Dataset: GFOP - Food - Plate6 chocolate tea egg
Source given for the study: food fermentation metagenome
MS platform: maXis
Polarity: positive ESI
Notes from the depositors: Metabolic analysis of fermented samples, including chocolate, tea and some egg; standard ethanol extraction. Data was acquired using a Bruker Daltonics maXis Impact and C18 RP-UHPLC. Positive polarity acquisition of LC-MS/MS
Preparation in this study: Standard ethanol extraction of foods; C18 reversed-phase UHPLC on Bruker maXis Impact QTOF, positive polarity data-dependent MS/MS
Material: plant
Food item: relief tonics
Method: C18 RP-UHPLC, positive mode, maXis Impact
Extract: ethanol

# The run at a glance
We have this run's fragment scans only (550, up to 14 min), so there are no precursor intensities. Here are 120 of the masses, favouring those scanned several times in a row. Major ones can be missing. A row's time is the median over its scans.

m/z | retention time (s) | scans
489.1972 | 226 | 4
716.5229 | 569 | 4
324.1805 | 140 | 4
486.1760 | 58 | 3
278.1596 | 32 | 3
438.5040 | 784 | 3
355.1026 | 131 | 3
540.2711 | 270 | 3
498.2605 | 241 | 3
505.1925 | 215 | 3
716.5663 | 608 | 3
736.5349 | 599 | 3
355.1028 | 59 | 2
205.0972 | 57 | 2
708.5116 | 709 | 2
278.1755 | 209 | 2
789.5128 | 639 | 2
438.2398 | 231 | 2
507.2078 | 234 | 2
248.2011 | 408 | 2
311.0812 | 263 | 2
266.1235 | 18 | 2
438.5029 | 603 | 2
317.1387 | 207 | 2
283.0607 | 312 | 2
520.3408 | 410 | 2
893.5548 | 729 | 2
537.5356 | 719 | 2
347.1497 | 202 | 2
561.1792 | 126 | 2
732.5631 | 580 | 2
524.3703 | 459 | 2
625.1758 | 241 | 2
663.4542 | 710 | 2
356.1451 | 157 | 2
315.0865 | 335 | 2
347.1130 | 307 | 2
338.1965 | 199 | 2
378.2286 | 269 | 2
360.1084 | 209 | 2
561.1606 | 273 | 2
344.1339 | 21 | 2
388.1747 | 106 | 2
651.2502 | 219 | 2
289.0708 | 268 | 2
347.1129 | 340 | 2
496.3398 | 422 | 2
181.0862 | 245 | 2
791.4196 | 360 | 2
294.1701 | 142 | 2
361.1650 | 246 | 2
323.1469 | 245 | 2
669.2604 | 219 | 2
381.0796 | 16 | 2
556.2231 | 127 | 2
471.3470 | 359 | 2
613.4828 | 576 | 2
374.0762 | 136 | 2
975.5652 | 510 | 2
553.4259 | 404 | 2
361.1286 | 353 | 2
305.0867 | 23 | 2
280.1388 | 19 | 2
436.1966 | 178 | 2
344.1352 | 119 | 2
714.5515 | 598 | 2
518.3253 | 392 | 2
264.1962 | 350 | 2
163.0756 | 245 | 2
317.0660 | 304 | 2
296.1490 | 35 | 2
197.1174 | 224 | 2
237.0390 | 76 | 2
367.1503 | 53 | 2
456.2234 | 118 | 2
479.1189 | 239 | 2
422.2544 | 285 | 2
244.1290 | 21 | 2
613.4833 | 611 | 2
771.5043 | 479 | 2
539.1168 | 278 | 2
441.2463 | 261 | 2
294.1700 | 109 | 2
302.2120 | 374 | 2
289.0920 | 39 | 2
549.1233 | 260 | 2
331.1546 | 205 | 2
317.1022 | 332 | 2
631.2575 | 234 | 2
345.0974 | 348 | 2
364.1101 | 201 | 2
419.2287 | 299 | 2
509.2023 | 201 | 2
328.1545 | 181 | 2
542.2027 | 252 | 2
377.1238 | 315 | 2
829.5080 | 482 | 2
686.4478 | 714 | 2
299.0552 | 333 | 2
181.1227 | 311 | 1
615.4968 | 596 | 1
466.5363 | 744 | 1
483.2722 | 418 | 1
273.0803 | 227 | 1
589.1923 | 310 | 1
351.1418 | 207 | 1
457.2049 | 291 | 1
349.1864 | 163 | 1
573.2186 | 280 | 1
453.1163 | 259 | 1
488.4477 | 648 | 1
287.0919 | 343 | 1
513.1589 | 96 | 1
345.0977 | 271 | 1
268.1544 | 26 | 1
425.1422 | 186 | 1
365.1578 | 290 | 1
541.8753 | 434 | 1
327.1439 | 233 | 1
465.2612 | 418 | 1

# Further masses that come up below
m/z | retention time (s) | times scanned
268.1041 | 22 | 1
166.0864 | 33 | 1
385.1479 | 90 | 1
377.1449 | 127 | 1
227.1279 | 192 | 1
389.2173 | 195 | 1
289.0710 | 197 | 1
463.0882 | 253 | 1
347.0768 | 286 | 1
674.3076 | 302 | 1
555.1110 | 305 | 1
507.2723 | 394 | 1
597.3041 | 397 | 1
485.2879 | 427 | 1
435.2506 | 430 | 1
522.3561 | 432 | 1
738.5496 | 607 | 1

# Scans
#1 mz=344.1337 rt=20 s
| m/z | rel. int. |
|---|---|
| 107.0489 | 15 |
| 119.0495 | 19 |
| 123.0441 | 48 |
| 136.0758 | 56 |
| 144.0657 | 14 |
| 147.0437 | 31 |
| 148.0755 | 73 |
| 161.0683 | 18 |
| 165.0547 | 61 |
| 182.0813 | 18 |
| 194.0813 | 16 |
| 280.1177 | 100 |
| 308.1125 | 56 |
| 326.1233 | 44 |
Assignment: Likely N-Fructosyl tyrosine, O=C(O)C(Cc1ccc(O)cc1)NCC1(O)OC(CO)C(O)C1O or a close isomer (C15H21NO8, [M+H]+). Estimated probability 0.81. Likely class: Carboxylic acids and derivatives.
Structure candidates for C15H21NO8 [M+H]+, most likely first:
  N-(1-deoxy-fructopyranos-1-yl)-tyrosine betaine, O=C(O)C(Cc1ccc(O)cc1)NCC1(O)OCC(O)C(O)C1O, p=0.16
  N-Fructosyl tyrosine, O=C(O)C(Cc1ccc(O)cc1)NCC1(O)OC(CO)C(O)C1O, p=0.16
  O=C(O)C(Cc1ccc(O)cc1)NCC(=O)C(O)C(O)C(O)CO, p=0.04
  other, p=0.64
Peaks:
  107.0489 C7H7O+
  119.0495 C8H7O+
  123.0441 C7H7O2+
  136.0758 C8H10NO+
  144.0657 C6H10NO3+
  147.0437 C9H7O2+
  148.0755 C9H10NO+
  165.0547 C9H9O3+
  182.0813 C9H12NO3+
  194.0813 C10H12NO3+
  280.1177 C14H18NO5+ (loss of CH2O2 + H2O)
  308.1125 C15H18NO6+ (loss of 2 H2O)
  326.1233 C15H20NO7+ (loss of H2O)

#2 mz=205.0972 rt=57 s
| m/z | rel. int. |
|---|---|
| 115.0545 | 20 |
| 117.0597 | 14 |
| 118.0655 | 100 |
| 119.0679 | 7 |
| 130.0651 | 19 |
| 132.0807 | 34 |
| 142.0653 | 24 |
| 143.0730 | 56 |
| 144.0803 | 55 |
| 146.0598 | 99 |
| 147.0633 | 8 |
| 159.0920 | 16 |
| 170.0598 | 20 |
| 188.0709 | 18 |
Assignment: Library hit: Tryptophan; C11H12N2O2; [M+H]+; c1ccc2[nH]cc(CC(N)C(=O)O)c2c1. Belongs to Organoheterocyclic compounds > Indoles and derivatives.
Peaks:
  115.0545 C9H7+ (loss of C2H6N2O2)
  118.0655 C8H8N+ from *c1c[nH]c2ccccc12
  130.0651 C9H8N+ indolylmethyl (quinolinium)
  132.0807 C9H10N+ from *Cc1c[nH]c2ccccc12
  142.0653 C10H8N+ (loss of CH5NO2)
  143.0730 C10H9N+•
  144.0803 C10H10N+ (loss of CH3NO2)
  146.0598 C9H8NO+ (loss of C2H5NO)
  159.0920 C10H11N2+ tryptophan immonium
  170.0598 C11H8NO+ (loss of H2O + NH3)
  188.0709 C11H10NO2+ (loss of NH3)

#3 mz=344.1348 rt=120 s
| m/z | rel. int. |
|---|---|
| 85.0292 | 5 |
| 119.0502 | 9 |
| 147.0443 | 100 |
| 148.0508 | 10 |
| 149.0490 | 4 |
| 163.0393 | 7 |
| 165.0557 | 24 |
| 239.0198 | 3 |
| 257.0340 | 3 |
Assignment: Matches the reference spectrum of 3-[4-[(2S,3R,4S,5S,6R)-3,4,5-trihydroxy-6-(hydroxymethyl)oxan-2-yl]oxyphenyl]prop-2-enoic acid. Formula C15H18O8, ion [M+NH4]+, structure O=C(O)C=Cc1ccc(OC2OC(CO)C(O)C(O)C2O)cc1. A positional isomer or stereoisomer could give the same spectrum. (Organic oxygen compounds / Organooxygen compounds).
Peaks:
  85.0292 C4H5O2+
  119.0502 C8H7O+
  147.0443 C9H7O2+
  165.0557 C9H9O3+

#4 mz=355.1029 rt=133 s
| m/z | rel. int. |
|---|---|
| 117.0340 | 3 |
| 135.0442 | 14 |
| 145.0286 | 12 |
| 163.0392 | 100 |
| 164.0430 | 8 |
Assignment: [M+H]+ of Chlorogenic Acid (C16H18O9); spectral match. O=C(C=Cc1ccc(O)c(O)c1)OC1CC(O)(C(=O)O)CC(O)C1O Could also be Cryptochlorogenic acid (O=C(C=Cc1ccc(O)c(O)c1)OC1C(O)CC(O)(C(=O)O)CC1O). Class: Organooxygen compounds.
Peaks:
  117.0340 C8H5O+
  135.0442 C8H7O2+
  145.0286 C9H5O2+
  163.0392 C9H7O3+

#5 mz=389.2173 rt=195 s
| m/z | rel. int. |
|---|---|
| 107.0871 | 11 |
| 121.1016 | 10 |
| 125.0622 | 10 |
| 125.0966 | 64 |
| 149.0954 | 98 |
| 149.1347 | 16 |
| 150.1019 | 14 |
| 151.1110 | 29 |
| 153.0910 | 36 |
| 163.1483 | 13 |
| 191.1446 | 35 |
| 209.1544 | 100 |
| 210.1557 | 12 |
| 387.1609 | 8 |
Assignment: Level 2: icariside B5 | C19H32O8 | [M+H]+ | CC1=CC(=O)CC(C)(C)C1(O)CCC(C)OC1OC(CO)C(O)C(O)C1O No standard was run, so an isomer is possible. Belongs to Lipids and lipid-like molecules > Fatty Acyls.
Peaks:
  121.1016 C9H13+
  125.0966 C8H13O+
  149.0954 C10H13O+
  151.1110 C10H15O+
  153.0910 C9H13O2+
  163.1483 C12H19+
  209.1544 C13H21O2+

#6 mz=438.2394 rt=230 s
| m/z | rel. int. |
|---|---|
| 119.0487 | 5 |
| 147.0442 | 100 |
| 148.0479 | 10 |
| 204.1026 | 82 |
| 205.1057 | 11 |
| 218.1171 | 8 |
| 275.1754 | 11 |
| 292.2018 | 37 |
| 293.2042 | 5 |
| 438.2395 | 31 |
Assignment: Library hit: Dicoumaroyl Spermidine; C25H31N3O4; [M+H]+; O=C(C=Cc1ccc(O)cc1)NCCCCNCCCNC(=O)C=Cc1ccc(O)cc1. (Benzenoids > Benzene and substituted derivatives).
Peaks:
  119.0487 C8H7O+ from *C=Cc1ccc(O)cc1
  147.0442 C9H7O2+ coumaroyl acylium
  204.1026 C12H14NO2+ from *CCCNC(=O)C=Cc1ccc(O)cc1
  275.1754 C16H23N2O2+
  292.2018 C16H26N3O2+
  438.2395 C25H32N3O4+ (precursor)

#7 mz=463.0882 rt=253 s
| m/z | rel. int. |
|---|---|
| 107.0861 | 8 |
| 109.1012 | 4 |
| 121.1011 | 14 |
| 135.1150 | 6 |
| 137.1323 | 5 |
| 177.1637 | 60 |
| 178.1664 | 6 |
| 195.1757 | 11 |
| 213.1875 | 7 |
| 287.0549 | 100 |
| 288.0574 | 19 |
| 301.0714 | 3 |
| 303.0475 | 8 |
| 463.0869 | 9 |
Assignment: Likely Luteolin 7-glucuronide, O=C(O)C1OC(Oc2cc(O)c3c(=O)cc(-c4ccc(O)c(O)c4)oc3c2)C(O)C(O)C1O or a close isomer (C21H18O12, [M+H]+). Estimated probability 0.75. Likely class: Flavonoids.
Peaks:
  107.0861 C8H11+
  121.1011 C9H13+
  287.0549 C15H11O6+
  463.0869 C21H19O12+ (precursor)

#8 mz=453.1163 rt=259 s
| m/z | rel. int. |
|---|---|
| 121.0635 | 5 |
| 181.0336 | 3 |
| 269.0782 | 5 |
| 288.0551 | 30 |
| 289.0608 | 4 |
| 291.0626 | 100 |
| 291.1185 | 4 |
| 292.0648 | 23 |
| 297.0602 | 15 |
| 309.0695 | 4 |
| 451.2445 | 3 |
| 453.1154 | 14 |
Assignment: [M+Na]+ of C22H22O9; a weak lead is Ononin, COc1ccc(-c2coc3cc(OC4OC(CO)C(O)C(O)C4O)ccc3c2=O)cc1 or something close to it. Estimated probability 0.64.
Structure candidates for C22H22O9 [M+Na]+, most likely first:
  Ononin, COc1ccc(-c2coc3cc(OC4OC(CO)C(O)C(O)C4O)ccc3c2=O)cc1, p=0.48
  COc1ccc(-c2cc(=O)oc3cc(OC4OC(CO)C(O)C(O)C4O)ccc23)cc1, p=0.05
  other, p=0.47
Peaks:
  269.0782 C14H14NaO4+
  291.0626 C16H12NaO4+
  297.0602 C13H13O8+
  453.1154 C22H22NaO9+ (precursor)

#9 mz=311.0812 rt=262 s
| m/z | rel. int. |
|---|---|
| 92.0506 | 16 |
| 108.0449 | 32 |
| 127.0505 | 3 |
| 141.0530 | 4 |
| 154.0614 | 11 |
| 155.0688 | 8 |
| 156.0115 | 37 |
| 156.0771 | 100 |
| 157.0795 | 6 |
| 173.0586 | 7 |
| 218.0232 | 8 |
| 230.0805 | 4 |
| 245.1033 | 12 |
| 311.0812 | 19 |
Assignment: [M+H]+ of C12H14N4O4S, probably Sulfadimethoxine, COc1cc(NS(=O)(=O)c2ccc(N)cc2)nc(OC)n1. Estimated probability 0.79. Likely class: Benzene and substituted derivatives.
Structure candidates for C12H14N4O4S [M+H]+, most likely first:
  Sulfadimethoxine, COc1cc(NS(=O)(=O)c2ccc(N)cc2)nc(OC)n1, p=0.79
  sulphamoprine, COc1cc(OC)nc(NS(=O)(=O)c2ccc(N)cc2)n1, p=0.09
  Sulfadoxine, COc1ncnc(NS(=O)(=O)c2ccc(N)cc2)c1OC, p=0.05
  other, p=0.07
Peaks:
  92.0506 C6H6N+ from *c1ccc(N)cc1
  108.0449 C6H6NO+
  154.0614 C6H8N3O2+ from *Nc1cc(OC)nc(OC)n1
  156.0115 C6H6NO2S+ from *S(=O)(=O)c1ccc(N)cc1
  156.0771 C6H10N3O2+ from *Nc1cc(OC)nc(OC)n1
  218.0232 C6H8N3O4S+ from *S(=O)(=O)Nc1cc(OC)nc(OC)n1
  245.1033 C12H13N4O2+ (loss of H2O2S)
  311.0812 C12H15N4O4S+ (precursor)

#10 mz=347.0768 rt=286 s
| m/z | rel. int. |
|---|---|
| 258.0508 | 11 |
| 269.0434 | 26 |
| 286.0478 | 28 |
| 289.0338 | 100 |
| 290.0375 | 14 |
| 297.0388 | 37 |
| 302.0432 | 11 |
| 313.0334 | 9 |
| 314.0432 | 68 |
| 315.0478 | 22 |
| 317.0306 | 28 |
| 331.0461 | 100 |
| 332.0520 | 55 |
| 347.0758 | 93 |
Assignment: Neutral formula C17H14O8 ([M+H]+); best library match Axillarin, SMILES COc1c(O)cc2oc(-c3ccc(O)c(O)c3)c(OC)c(=O)c2c1O. (Phenylpropanoids and polyketides > Flavonoids).
Peaks:
  286.0478 C15H10O6+•
  289.0338 C14H9O7+ (loss of C3H6O)
  297.0388 C16H9O6+
  302.0432 C15H10O7+•
  314.0432 C16H10O7+•
  331.0461 C16H11O8+ (loss of CH4)
  332.0520 C16H12O8+•
  347.0758 C17H15O8+ (precursor)

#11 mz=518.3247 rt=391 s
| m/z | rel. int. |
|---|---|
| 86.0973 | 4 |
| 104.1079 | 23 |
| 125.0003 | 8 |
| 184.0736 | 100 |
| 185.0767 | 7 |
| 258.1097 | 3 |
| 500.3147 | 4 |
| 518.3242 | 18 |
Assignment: Lipid: LPC 18:3 (C26H48NO7P, [M+H]+).
Peaks:
  104.1079 C5H14NO+
  125.0003 C2H6O4P+
  184.0736 C5H15NO4P+
  500.3147 C26H47NO6P+ (loss of H2O)
  518.3242 C26H49NO7P+ (precursor)

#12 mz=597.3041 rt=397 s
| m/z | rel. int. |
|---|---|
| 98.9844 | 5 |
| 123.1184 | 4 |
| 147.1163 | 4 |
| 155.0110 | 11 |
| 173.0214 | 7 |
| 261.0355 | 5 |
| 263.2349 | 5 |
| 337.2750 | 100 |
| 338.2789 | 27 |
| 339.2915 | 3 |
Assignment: A weak lead: LPI 18:2, C27H49O12P, [M+H]+. Estimated probability 0.66.
Peaks:
  98.9844 H4O4P+
  155.0110 C3H8O5P+
  173.0214 C3H10O6P+
  337.2750 C21H37O3+

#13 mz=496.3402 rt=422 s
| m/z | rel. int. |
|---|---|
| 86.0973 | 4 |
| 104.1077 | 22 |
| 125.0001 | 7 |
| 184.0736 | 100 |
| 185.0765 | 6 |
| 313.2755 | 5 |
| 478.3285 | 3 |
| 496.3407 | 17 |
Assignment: Fragments are those of a lysophosphatidylcholine. Mass fits LPC 16:0, C24H50NO7P, as [M+H]+.
Peaks:
  104.1077 C5H14NO+
  125.0001 C2H6O4P+
  184.0736 C5H15NO4P+
  496.3407 C24H51NO7P+ (precursor)

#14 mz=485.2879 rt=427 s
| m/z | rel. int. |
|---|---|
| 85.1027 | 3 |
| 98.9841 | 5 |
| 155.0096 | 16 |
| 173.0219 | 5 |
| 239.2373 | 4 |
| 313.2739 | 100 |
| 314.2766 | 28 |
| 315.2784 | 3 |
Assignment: [M+H]+ of LPG 16:0, C22H45O9P; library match, given at the level the spectrum supports. Belongs to lysophosphatidylglycerol.
Peaks:
  155.0096 C3H8O5P+
  173.0219 C3H10O6P+
  239.2373 C16H31O+
  313.2739 C19H37O3+

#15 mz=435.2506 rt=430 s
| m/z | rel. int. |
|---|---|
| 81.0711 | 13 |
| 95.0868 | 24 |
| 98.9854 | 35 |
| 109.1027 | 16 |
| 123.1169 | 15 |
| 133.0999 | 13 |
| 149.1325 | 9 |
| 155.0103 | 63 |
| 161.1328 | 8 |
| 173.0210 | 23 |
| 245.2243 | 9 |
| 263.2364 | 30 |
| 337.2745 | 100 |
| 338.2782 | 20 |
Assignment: A weak lead: LPA 18:2, C21H39O7P, [M+H]+. Estimated probability 0.58.
Peaks:
  123.1169 C9H15+
  149.1325 C11H17+
  155.0103 C3H8O5P+
  161.1328 C12H17+
  173.0210 C3H10O6P+
  263.2364 C18H31O+
  337.2745 C21H37O3+ (loss of H3PO4)

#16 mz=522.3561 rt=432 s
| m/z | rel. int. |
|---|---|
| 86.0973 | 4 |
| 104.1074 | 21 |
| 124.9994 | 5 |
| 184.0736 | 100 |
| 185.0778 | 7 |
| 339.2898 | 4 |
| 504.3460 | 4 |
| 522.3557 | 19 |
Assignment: Fragments are those of a lysophosphatidylcholine. Mass fits LPC 18:1, C26H52NO7P, as [M+H]+. The chain is known only by its carbons and double bonds.
Peaks:
  86.0973 C5H12N+
  104.1074 C5H14NO+
  124.9994 C2H6O4P+
  184.0736 C5H15NO4P+
  504.3460 C26H51NO6P+ (loss of H2O)
  522.3557 C26H53NO7P+ (precursor)

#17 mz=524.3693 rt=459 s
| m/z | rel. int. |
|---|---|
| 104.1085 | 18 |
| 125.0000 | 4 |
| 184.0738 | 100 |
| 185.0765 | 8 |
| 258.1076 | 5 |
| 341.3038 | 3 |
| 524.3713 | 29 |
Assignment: lysophosphatidylcholine; LPC 18:0; C26H54NO7P; [M+H]+.
Peaks:
  125.0000 C2H6O4P+
  184.0738 C5H15NO4P+
  524.3713 C26H55NO7P+ (precursor)

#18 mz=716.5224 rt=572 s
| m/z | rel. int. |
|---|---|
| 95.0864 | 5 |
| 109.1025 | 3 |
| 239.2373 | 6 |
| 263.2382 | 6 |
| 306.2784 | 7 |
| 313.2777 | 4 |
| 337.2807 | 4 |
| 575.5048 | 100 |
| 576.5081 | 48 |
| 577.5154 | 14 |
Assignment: PE 34:2, C39H74NO8P, [M+H]+; phosphatidylethanolamine by its class-specific fragments.
Peaks:
  95.0864 C7H11+
  239.2373 C16H31O+
  263.2382 C18H31O+
  575.5048 C37H67O4+

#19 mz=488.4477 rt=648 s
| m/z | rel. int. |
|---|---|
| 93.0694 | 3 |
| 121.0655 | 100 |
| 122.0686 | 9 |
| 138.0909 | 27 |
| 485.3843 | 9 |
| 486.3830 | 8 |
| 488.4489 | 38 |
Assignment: [M+H]+ of C32H57NO2; a weak lead is N-Tetracosanoyltyramine, CCCCCCCCCCCCCCCCCCCCCCCC(=O)NCCc1ccc(O)cc1 or something close to it. Estimated probability 0.68. Likely class: Phenols.
Peaks:
  121.0655 C8H9O+
  138.0909 C8H12NO+
  488.4489 C32H58NO2+ (precursor)

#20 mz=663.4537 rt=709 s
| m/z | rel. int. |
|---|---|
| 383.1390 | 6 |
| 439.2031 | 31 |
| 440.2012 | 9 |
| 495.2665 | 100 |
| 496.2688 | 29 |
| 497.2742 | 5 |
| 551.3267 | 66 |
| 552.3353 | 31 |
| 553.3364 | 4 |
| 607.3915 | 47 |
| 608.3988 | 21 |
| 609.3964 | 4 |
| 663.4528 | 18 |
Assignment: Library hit: Tris(2,4-di-tert-butylphenyl)phosphate; C42H63O4P; [M+H]+; CC(C)(C)c1ccc(OP(=O)(Oc2ccc(C(C)(C)C)cc2C(C)(C)C)Oc2ccc(C(C)(C)C)cc2C(C)(C)C)c(C(C)(C)C)c1. Belongs to Organic acids and derivatives / Organic phosphoric acids and derivatives.
Peaks:
  439.2031 C26H32O4P+
  495.2665 C30H40O4P+
  552.3353 C34H49O4P+•
  607.3915 C38H56O4P+ (loss of C4H8)
  608.3988 C38H57O4P+•
  663.4528 C42H64O4P+ (precursor)

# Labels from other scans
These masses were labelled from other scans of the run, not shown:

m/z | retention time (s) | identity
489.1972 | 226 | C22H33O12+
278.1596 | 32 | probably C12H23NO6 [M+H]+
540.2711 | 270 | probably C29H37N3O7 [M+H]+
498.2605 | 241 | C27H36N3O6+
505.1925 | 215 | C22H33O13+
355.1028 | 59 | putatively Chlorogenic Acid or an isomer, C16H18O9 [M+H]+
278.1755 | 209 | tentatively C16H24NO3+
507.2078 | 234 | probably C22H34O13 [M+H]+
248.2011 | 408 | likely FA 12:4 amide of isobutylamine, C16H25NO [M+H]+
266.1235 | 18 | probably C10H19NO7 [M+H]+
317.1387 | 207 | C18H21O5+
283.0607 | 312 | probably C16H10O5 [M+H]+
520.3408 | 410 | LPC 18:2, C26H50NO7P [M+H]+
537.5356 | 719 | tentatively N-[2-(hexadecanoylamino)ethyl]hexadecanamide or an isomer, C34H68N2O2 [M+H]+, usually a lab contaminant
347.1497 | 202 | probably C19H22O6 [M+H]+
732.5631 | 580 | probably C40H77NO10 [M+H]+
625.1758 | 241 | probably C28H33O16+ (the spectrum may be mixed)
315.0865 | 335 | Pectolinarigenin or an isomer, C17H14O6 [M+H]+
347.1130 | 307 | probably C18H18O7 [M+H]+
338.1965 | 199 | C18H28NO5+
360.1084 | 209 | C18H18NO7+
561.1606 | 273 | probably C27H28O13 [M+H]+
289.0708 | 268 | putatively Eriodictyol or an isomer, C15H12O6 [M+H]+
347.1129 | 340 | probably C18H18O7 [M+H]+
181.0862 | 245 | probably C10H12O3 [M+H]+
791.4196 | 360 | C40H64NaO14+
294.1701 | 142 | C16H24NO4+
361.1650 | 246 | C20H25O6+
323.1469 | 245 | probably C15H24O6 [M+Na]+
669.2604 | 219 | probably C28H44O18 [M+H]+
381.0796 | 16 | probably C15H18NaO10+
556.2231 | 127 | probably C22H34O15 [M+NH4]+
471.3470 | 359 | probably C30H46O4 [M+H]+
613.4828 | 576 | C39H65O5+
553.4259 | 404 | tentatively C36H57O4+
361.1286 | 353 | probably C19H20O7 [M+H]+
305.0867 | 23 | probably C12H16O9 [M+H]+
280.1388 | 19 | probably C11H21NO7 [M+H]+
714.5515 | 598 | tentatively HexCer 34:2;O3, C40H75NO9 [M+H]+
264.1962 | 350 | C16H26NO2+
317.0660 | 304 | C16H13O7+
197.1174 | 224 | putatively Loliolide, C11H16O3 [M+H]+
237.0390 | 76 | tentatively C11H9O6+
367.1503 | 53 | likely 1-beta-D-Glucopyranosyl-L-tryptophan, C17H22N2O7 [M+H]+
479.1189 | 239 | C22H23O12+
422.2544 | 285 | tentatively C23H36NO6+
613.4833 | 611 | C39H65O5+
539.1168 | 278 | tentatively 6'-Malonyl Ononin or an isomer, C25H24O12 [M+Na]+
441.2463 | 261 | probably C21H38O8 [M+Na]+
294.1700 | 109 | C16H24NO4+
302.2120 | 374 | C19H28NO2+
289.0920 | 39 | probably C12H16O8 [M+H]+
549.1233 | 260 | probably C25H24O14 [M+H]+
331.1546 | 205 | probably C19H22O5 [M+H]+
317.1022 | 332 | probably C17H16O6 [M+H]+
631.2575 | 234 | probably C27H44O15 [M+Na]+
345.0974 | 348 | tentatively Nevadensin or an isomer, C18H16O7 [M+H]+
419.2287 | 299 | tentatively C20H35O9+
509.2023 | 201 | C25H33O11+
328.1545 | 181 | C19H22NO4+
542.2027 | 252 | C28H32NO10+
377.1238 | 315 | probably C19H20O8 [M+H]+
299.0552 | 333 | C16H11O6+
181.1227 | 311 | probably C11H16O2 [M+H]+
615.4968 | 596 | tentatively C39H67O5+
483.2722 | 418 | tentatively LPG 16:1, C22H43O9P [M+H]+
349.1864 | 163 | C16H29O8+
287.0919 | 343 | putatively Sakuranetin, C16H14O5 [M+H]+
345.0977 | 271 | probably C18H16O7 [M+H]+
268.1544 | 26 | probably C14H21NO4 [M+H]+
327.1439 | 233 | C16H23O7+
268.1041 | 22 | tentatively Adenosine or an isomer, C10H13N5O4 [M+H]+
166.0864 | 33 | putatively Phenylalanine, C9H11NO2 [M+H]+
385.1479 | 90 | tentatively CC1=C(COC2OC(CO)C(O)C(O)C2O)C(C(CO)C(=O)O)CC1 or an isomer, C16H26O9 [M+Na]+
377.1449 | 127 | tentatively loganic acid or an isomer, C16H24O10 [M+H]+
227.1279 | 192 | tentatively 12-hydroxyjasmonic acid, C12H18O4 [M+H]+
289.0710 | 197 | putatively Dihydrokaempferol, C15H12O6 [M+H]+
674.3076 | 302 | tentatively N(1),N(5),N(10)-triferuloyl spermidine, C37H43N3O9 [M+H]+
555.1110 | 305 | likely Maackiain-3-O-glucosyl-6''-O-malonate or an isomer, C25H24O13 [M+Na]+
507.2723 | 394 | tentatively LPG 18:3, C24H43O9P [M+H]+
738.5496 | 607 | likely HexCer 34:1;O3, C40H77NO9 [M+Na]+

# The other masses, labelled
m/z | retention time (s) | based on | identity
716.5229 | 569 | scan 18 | PE 34:2, C39H74NO8P [M+H]+
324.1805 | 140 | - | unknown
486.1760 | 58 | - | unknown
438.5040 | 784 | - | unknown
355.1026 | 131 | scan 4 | putatively Chlorogenic Acid or an isomer, C16H18O9 [M+H]+
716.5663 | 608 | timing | probably [M+H]+ of the molecule that gives 738.5496 (likely HexCer 34:1;O3)
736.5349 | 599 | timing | probably [M+Na]+ of the molecule that gives 714.5515 (tentatively HexCer 34:2;O3)
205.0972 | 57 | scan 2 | putatively Tryptophan, C11H12N2O2 [M+H]+
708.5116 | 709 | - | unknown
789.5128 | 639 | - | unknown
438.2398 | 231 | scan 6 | putatively Dicoumaroyl Spermidine, C25H31N3O4 [M+H]+
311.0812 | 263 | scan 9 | likely Sulfadimethoxine, C12H14N4O4S [M+H]+, often an added standard
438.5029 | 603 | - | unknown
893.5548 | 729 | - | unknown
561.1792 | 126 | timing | probably [M+Na]+ of the molecule that gives 556.2231 (C22H34O15)
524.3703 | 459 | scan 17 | LPC 18:0, C26H54NO7P [M+H]+
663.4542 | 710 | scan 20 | putatively Tris(2,4-di-tert-butylphenyl)phosphate, C42H63O4P [M+H]+, usually a lab contaminant
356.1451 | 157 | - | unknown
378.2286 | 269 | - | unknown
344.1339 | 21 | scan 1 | likely N-Fructosyl tyrosine or an isomer, C15H21NO8 [M+H]+
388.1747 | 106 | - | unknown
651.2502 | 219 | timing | probably [M+H-H2O]+ of the molecule that gives 669.2604 (C28H44O18)
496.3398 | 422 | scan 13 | LPC 16:0, C24H50NO7P [M+H]+
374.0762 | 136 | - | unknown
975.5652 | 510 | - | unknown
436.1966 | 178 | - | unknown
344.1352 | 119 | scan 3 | putatively 3-[4-[(2S,3R,4S,5S,6R)-3,4,5-trihydroxy-6-(hydroxymethyl)oxan-2-yl]oxyphenyl]prop-2-enoic acid or an isomer, C15H18O8 [M+NH4]+
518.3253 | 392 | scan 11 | LPC 18:3, C26H48NO7P [M+H]+
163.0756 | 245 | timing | probably [M+H-H2O]+ of the molecule that gives 181.0862 (C10H12O3)
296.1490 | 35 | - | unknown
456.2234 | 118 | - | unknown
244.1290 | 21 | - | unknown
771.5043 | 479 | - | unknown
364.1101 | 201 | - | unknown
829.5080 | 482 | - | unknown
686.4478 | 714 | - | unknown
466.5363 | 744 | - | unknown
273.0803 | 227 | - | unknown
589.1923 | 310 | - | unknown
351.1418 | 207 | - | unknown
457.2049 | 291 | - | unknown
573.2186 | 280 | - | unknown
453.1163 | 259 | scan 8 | tentatively Ononin or an isomer, C22H22O9 [M+Na]+
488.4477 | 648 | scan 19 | tentatively N-Tetracosanoyltyramine or an isomer, C32H57NO2 [M+H]+
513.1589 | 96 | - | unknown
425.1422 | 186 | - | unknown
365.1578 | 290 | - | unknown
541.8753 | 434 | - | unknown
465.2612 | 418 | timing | probably [M+H-H2O]+ of the molecule that gives 483.2722 (tentatively LPG 16:1)
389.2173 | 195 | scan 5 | putatively icariside B5 or an isomer, C19H32O8 [M+H]+
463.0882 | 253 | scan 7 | likely Luteolin 7-glucuronide or an isomer, C21H18O12 [M+H]+
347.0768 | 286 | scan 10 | putatively Axillarin, C17H14O8 [M+H]+
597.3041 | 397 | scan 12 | tentatively LPI 18:2, C27H49O12P [M+H]+
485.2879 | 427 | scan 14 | putatively LPG 16:0, C22H45O9P [M+H]+
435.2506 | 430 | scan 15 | tentatively LPA 18:2, C21H39O7P [M+H]+
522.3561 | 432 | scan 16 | LPC 18:1, C26H52NO7P [M+H]+

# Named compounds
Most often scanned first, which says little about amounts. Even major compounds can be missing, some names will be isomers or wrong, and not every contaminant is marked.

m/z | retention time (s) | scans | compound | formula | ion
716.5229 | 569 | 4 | PE 34:2 | C39H74NO8P | [M+H]+
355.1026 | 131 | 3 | putatively Chlorogenic Acid or an isomer | C16H18O9 | [M+H]+
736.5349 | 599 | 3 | tentatively HexCer 34:2;O3 | C40H75NO9 | probably [M+Na]+
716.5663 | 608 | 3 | likely HexCer 34:1;O3 | C40H77NO9 | probably [M+H]+
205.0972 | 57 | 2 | putatively Tryptophan | C11H12N2O2 | [M+H]+
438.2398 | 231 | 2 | putatively Dicoumaroyl Spermidine | C25H31N3O4 | [M+H]+
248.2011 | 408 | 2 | likely FA 12:4 amide of isobutylamine | C16H25NO | [M+H]+
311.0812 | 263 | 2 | likely Sulfadimethoxine, often an added standard | C12H14N4O4S | [M+H]+
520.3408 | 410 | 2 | LPC 18:2 | C26H50NO7P | [M+H]+
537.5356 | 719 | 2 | tentatively N-[2-(hexadecanoylamino)ethyl]hexadecanamide or an isomer, usually a lab contaminant | C34H68N2O2 | [M+H]+
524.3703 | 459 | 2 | LPC 18:0 | C26H54NO7P | [M+H]+
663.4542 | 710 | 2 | putatively Tris(2,4-di-tert-butylphenyl)phosphate, usually a lab contaminant | C42H63O4P | [M+H]+
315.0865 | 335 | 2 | Pectolinarigenin or an isomer | C17H14O6 | [M+H]+
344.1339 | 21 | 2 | likely N-Fructosyl tyrosine or an isomer | C15H21NO8 | [M+H]+
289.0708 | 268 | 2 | putatively Eriodictyol or an isomer | C15H12O6 | [M+H]+
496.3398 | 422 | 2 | LPC 16:0 | C24H50NO7P | [M+H]+
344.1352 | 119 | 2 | putatively 3-[4-[(2S,3R,4S,5S,6R)-3,4,5-trihydroxy-6-(hydroxymethyl)oxan-2-yl]oxyphenyl]prop-2-enoic acid or an isomer | C15H18O8 | [M+NH4]+
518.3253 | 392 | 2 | LPC 18:3 | C26H48NO7P | [M+H]+
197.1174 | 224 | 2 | putatively Loliolide | C11H16O3 | [M+H]+
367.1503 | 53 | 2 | likely 1-beta-D-Glucopyranosyl-L-tryptophan | C17H22N2O7 | [M+H]+
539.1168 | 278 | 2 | tentatively 6'-Malonyl Ononin or an isomer | C25H24O12 | [M+Na]+
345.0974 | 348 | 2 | tentatively Nevadensin or an isomer | C18H16O7 | [M+H]+
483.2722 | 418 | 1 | tentatively LPG 16:1 | C22H43O9P | [M+H]+
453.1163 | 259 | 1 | tentatively Ononin or an isomer | C22H22O9 | [M+Na]+
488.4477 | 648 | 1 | tentatively N-Tetracosanoyltyramine or an isomer | C32H57NO2 | [M+H]+
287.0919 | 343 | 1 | putatively Sakuranetin | C16H14O5 | [M+H]+
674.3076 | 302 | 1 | tentatively N(1),N(5),N(10)-triferuloyl spermidine | C37H43N3O9 | [M+H]+
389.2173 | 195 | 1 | putatively icariside B5 or an isomer | C19H32O8 | [M+H]+
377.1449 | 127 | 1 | tentatively loganic acid or an isomer | C16H24O10 | [M+H]+
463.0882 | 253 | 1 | likely Luteolin 7-glucuronide or an isomer | C21H18O12 | [M+H]+
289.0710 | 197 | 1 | putatively Dihydrokaempferol | C15H12O6 | [M+H]+
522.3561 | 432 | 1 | LPC 18:1 | C26H52NO7P | [M+H]+
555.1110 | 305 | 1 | likely Maackiain-3-O-glucosyl-6''-O-malonate or an isomer | C25H24O13 | [M+Na]+
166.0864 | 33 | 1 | putatively Phenylalanine | C9H11NO2 | [M+H]+
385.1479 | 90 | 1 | tentatively CC1=C(COC2OC(CO)C(O)C(O)C2O)C(C(CO)C(=O)O)CC1 or an isomer | C16H26O9 | [M+Na]+
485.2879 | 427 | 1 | putatively LPG 16:0 | C22H45O9P | [M+H]+
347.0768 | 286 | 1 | putatively Axillarin | C17H14O8 | [M+H]+
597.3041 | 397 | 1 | tentatively LPI 18:2 | C27H49O12P | [M+H]+
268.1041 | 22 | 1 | tentatively Adenosine or an isomer | C10H13N5O4 | [M+H]+
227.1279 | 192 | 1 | tentatively 12-hydroxyjasmonic acid | C12H18O4 | [M+H]+
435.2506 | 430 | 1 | tentatively LPA 18:2 | C21H39O7P | [M+H]+
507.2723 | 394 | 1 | tentatively LPG 18:3 | C24H43O9P | [M+H]+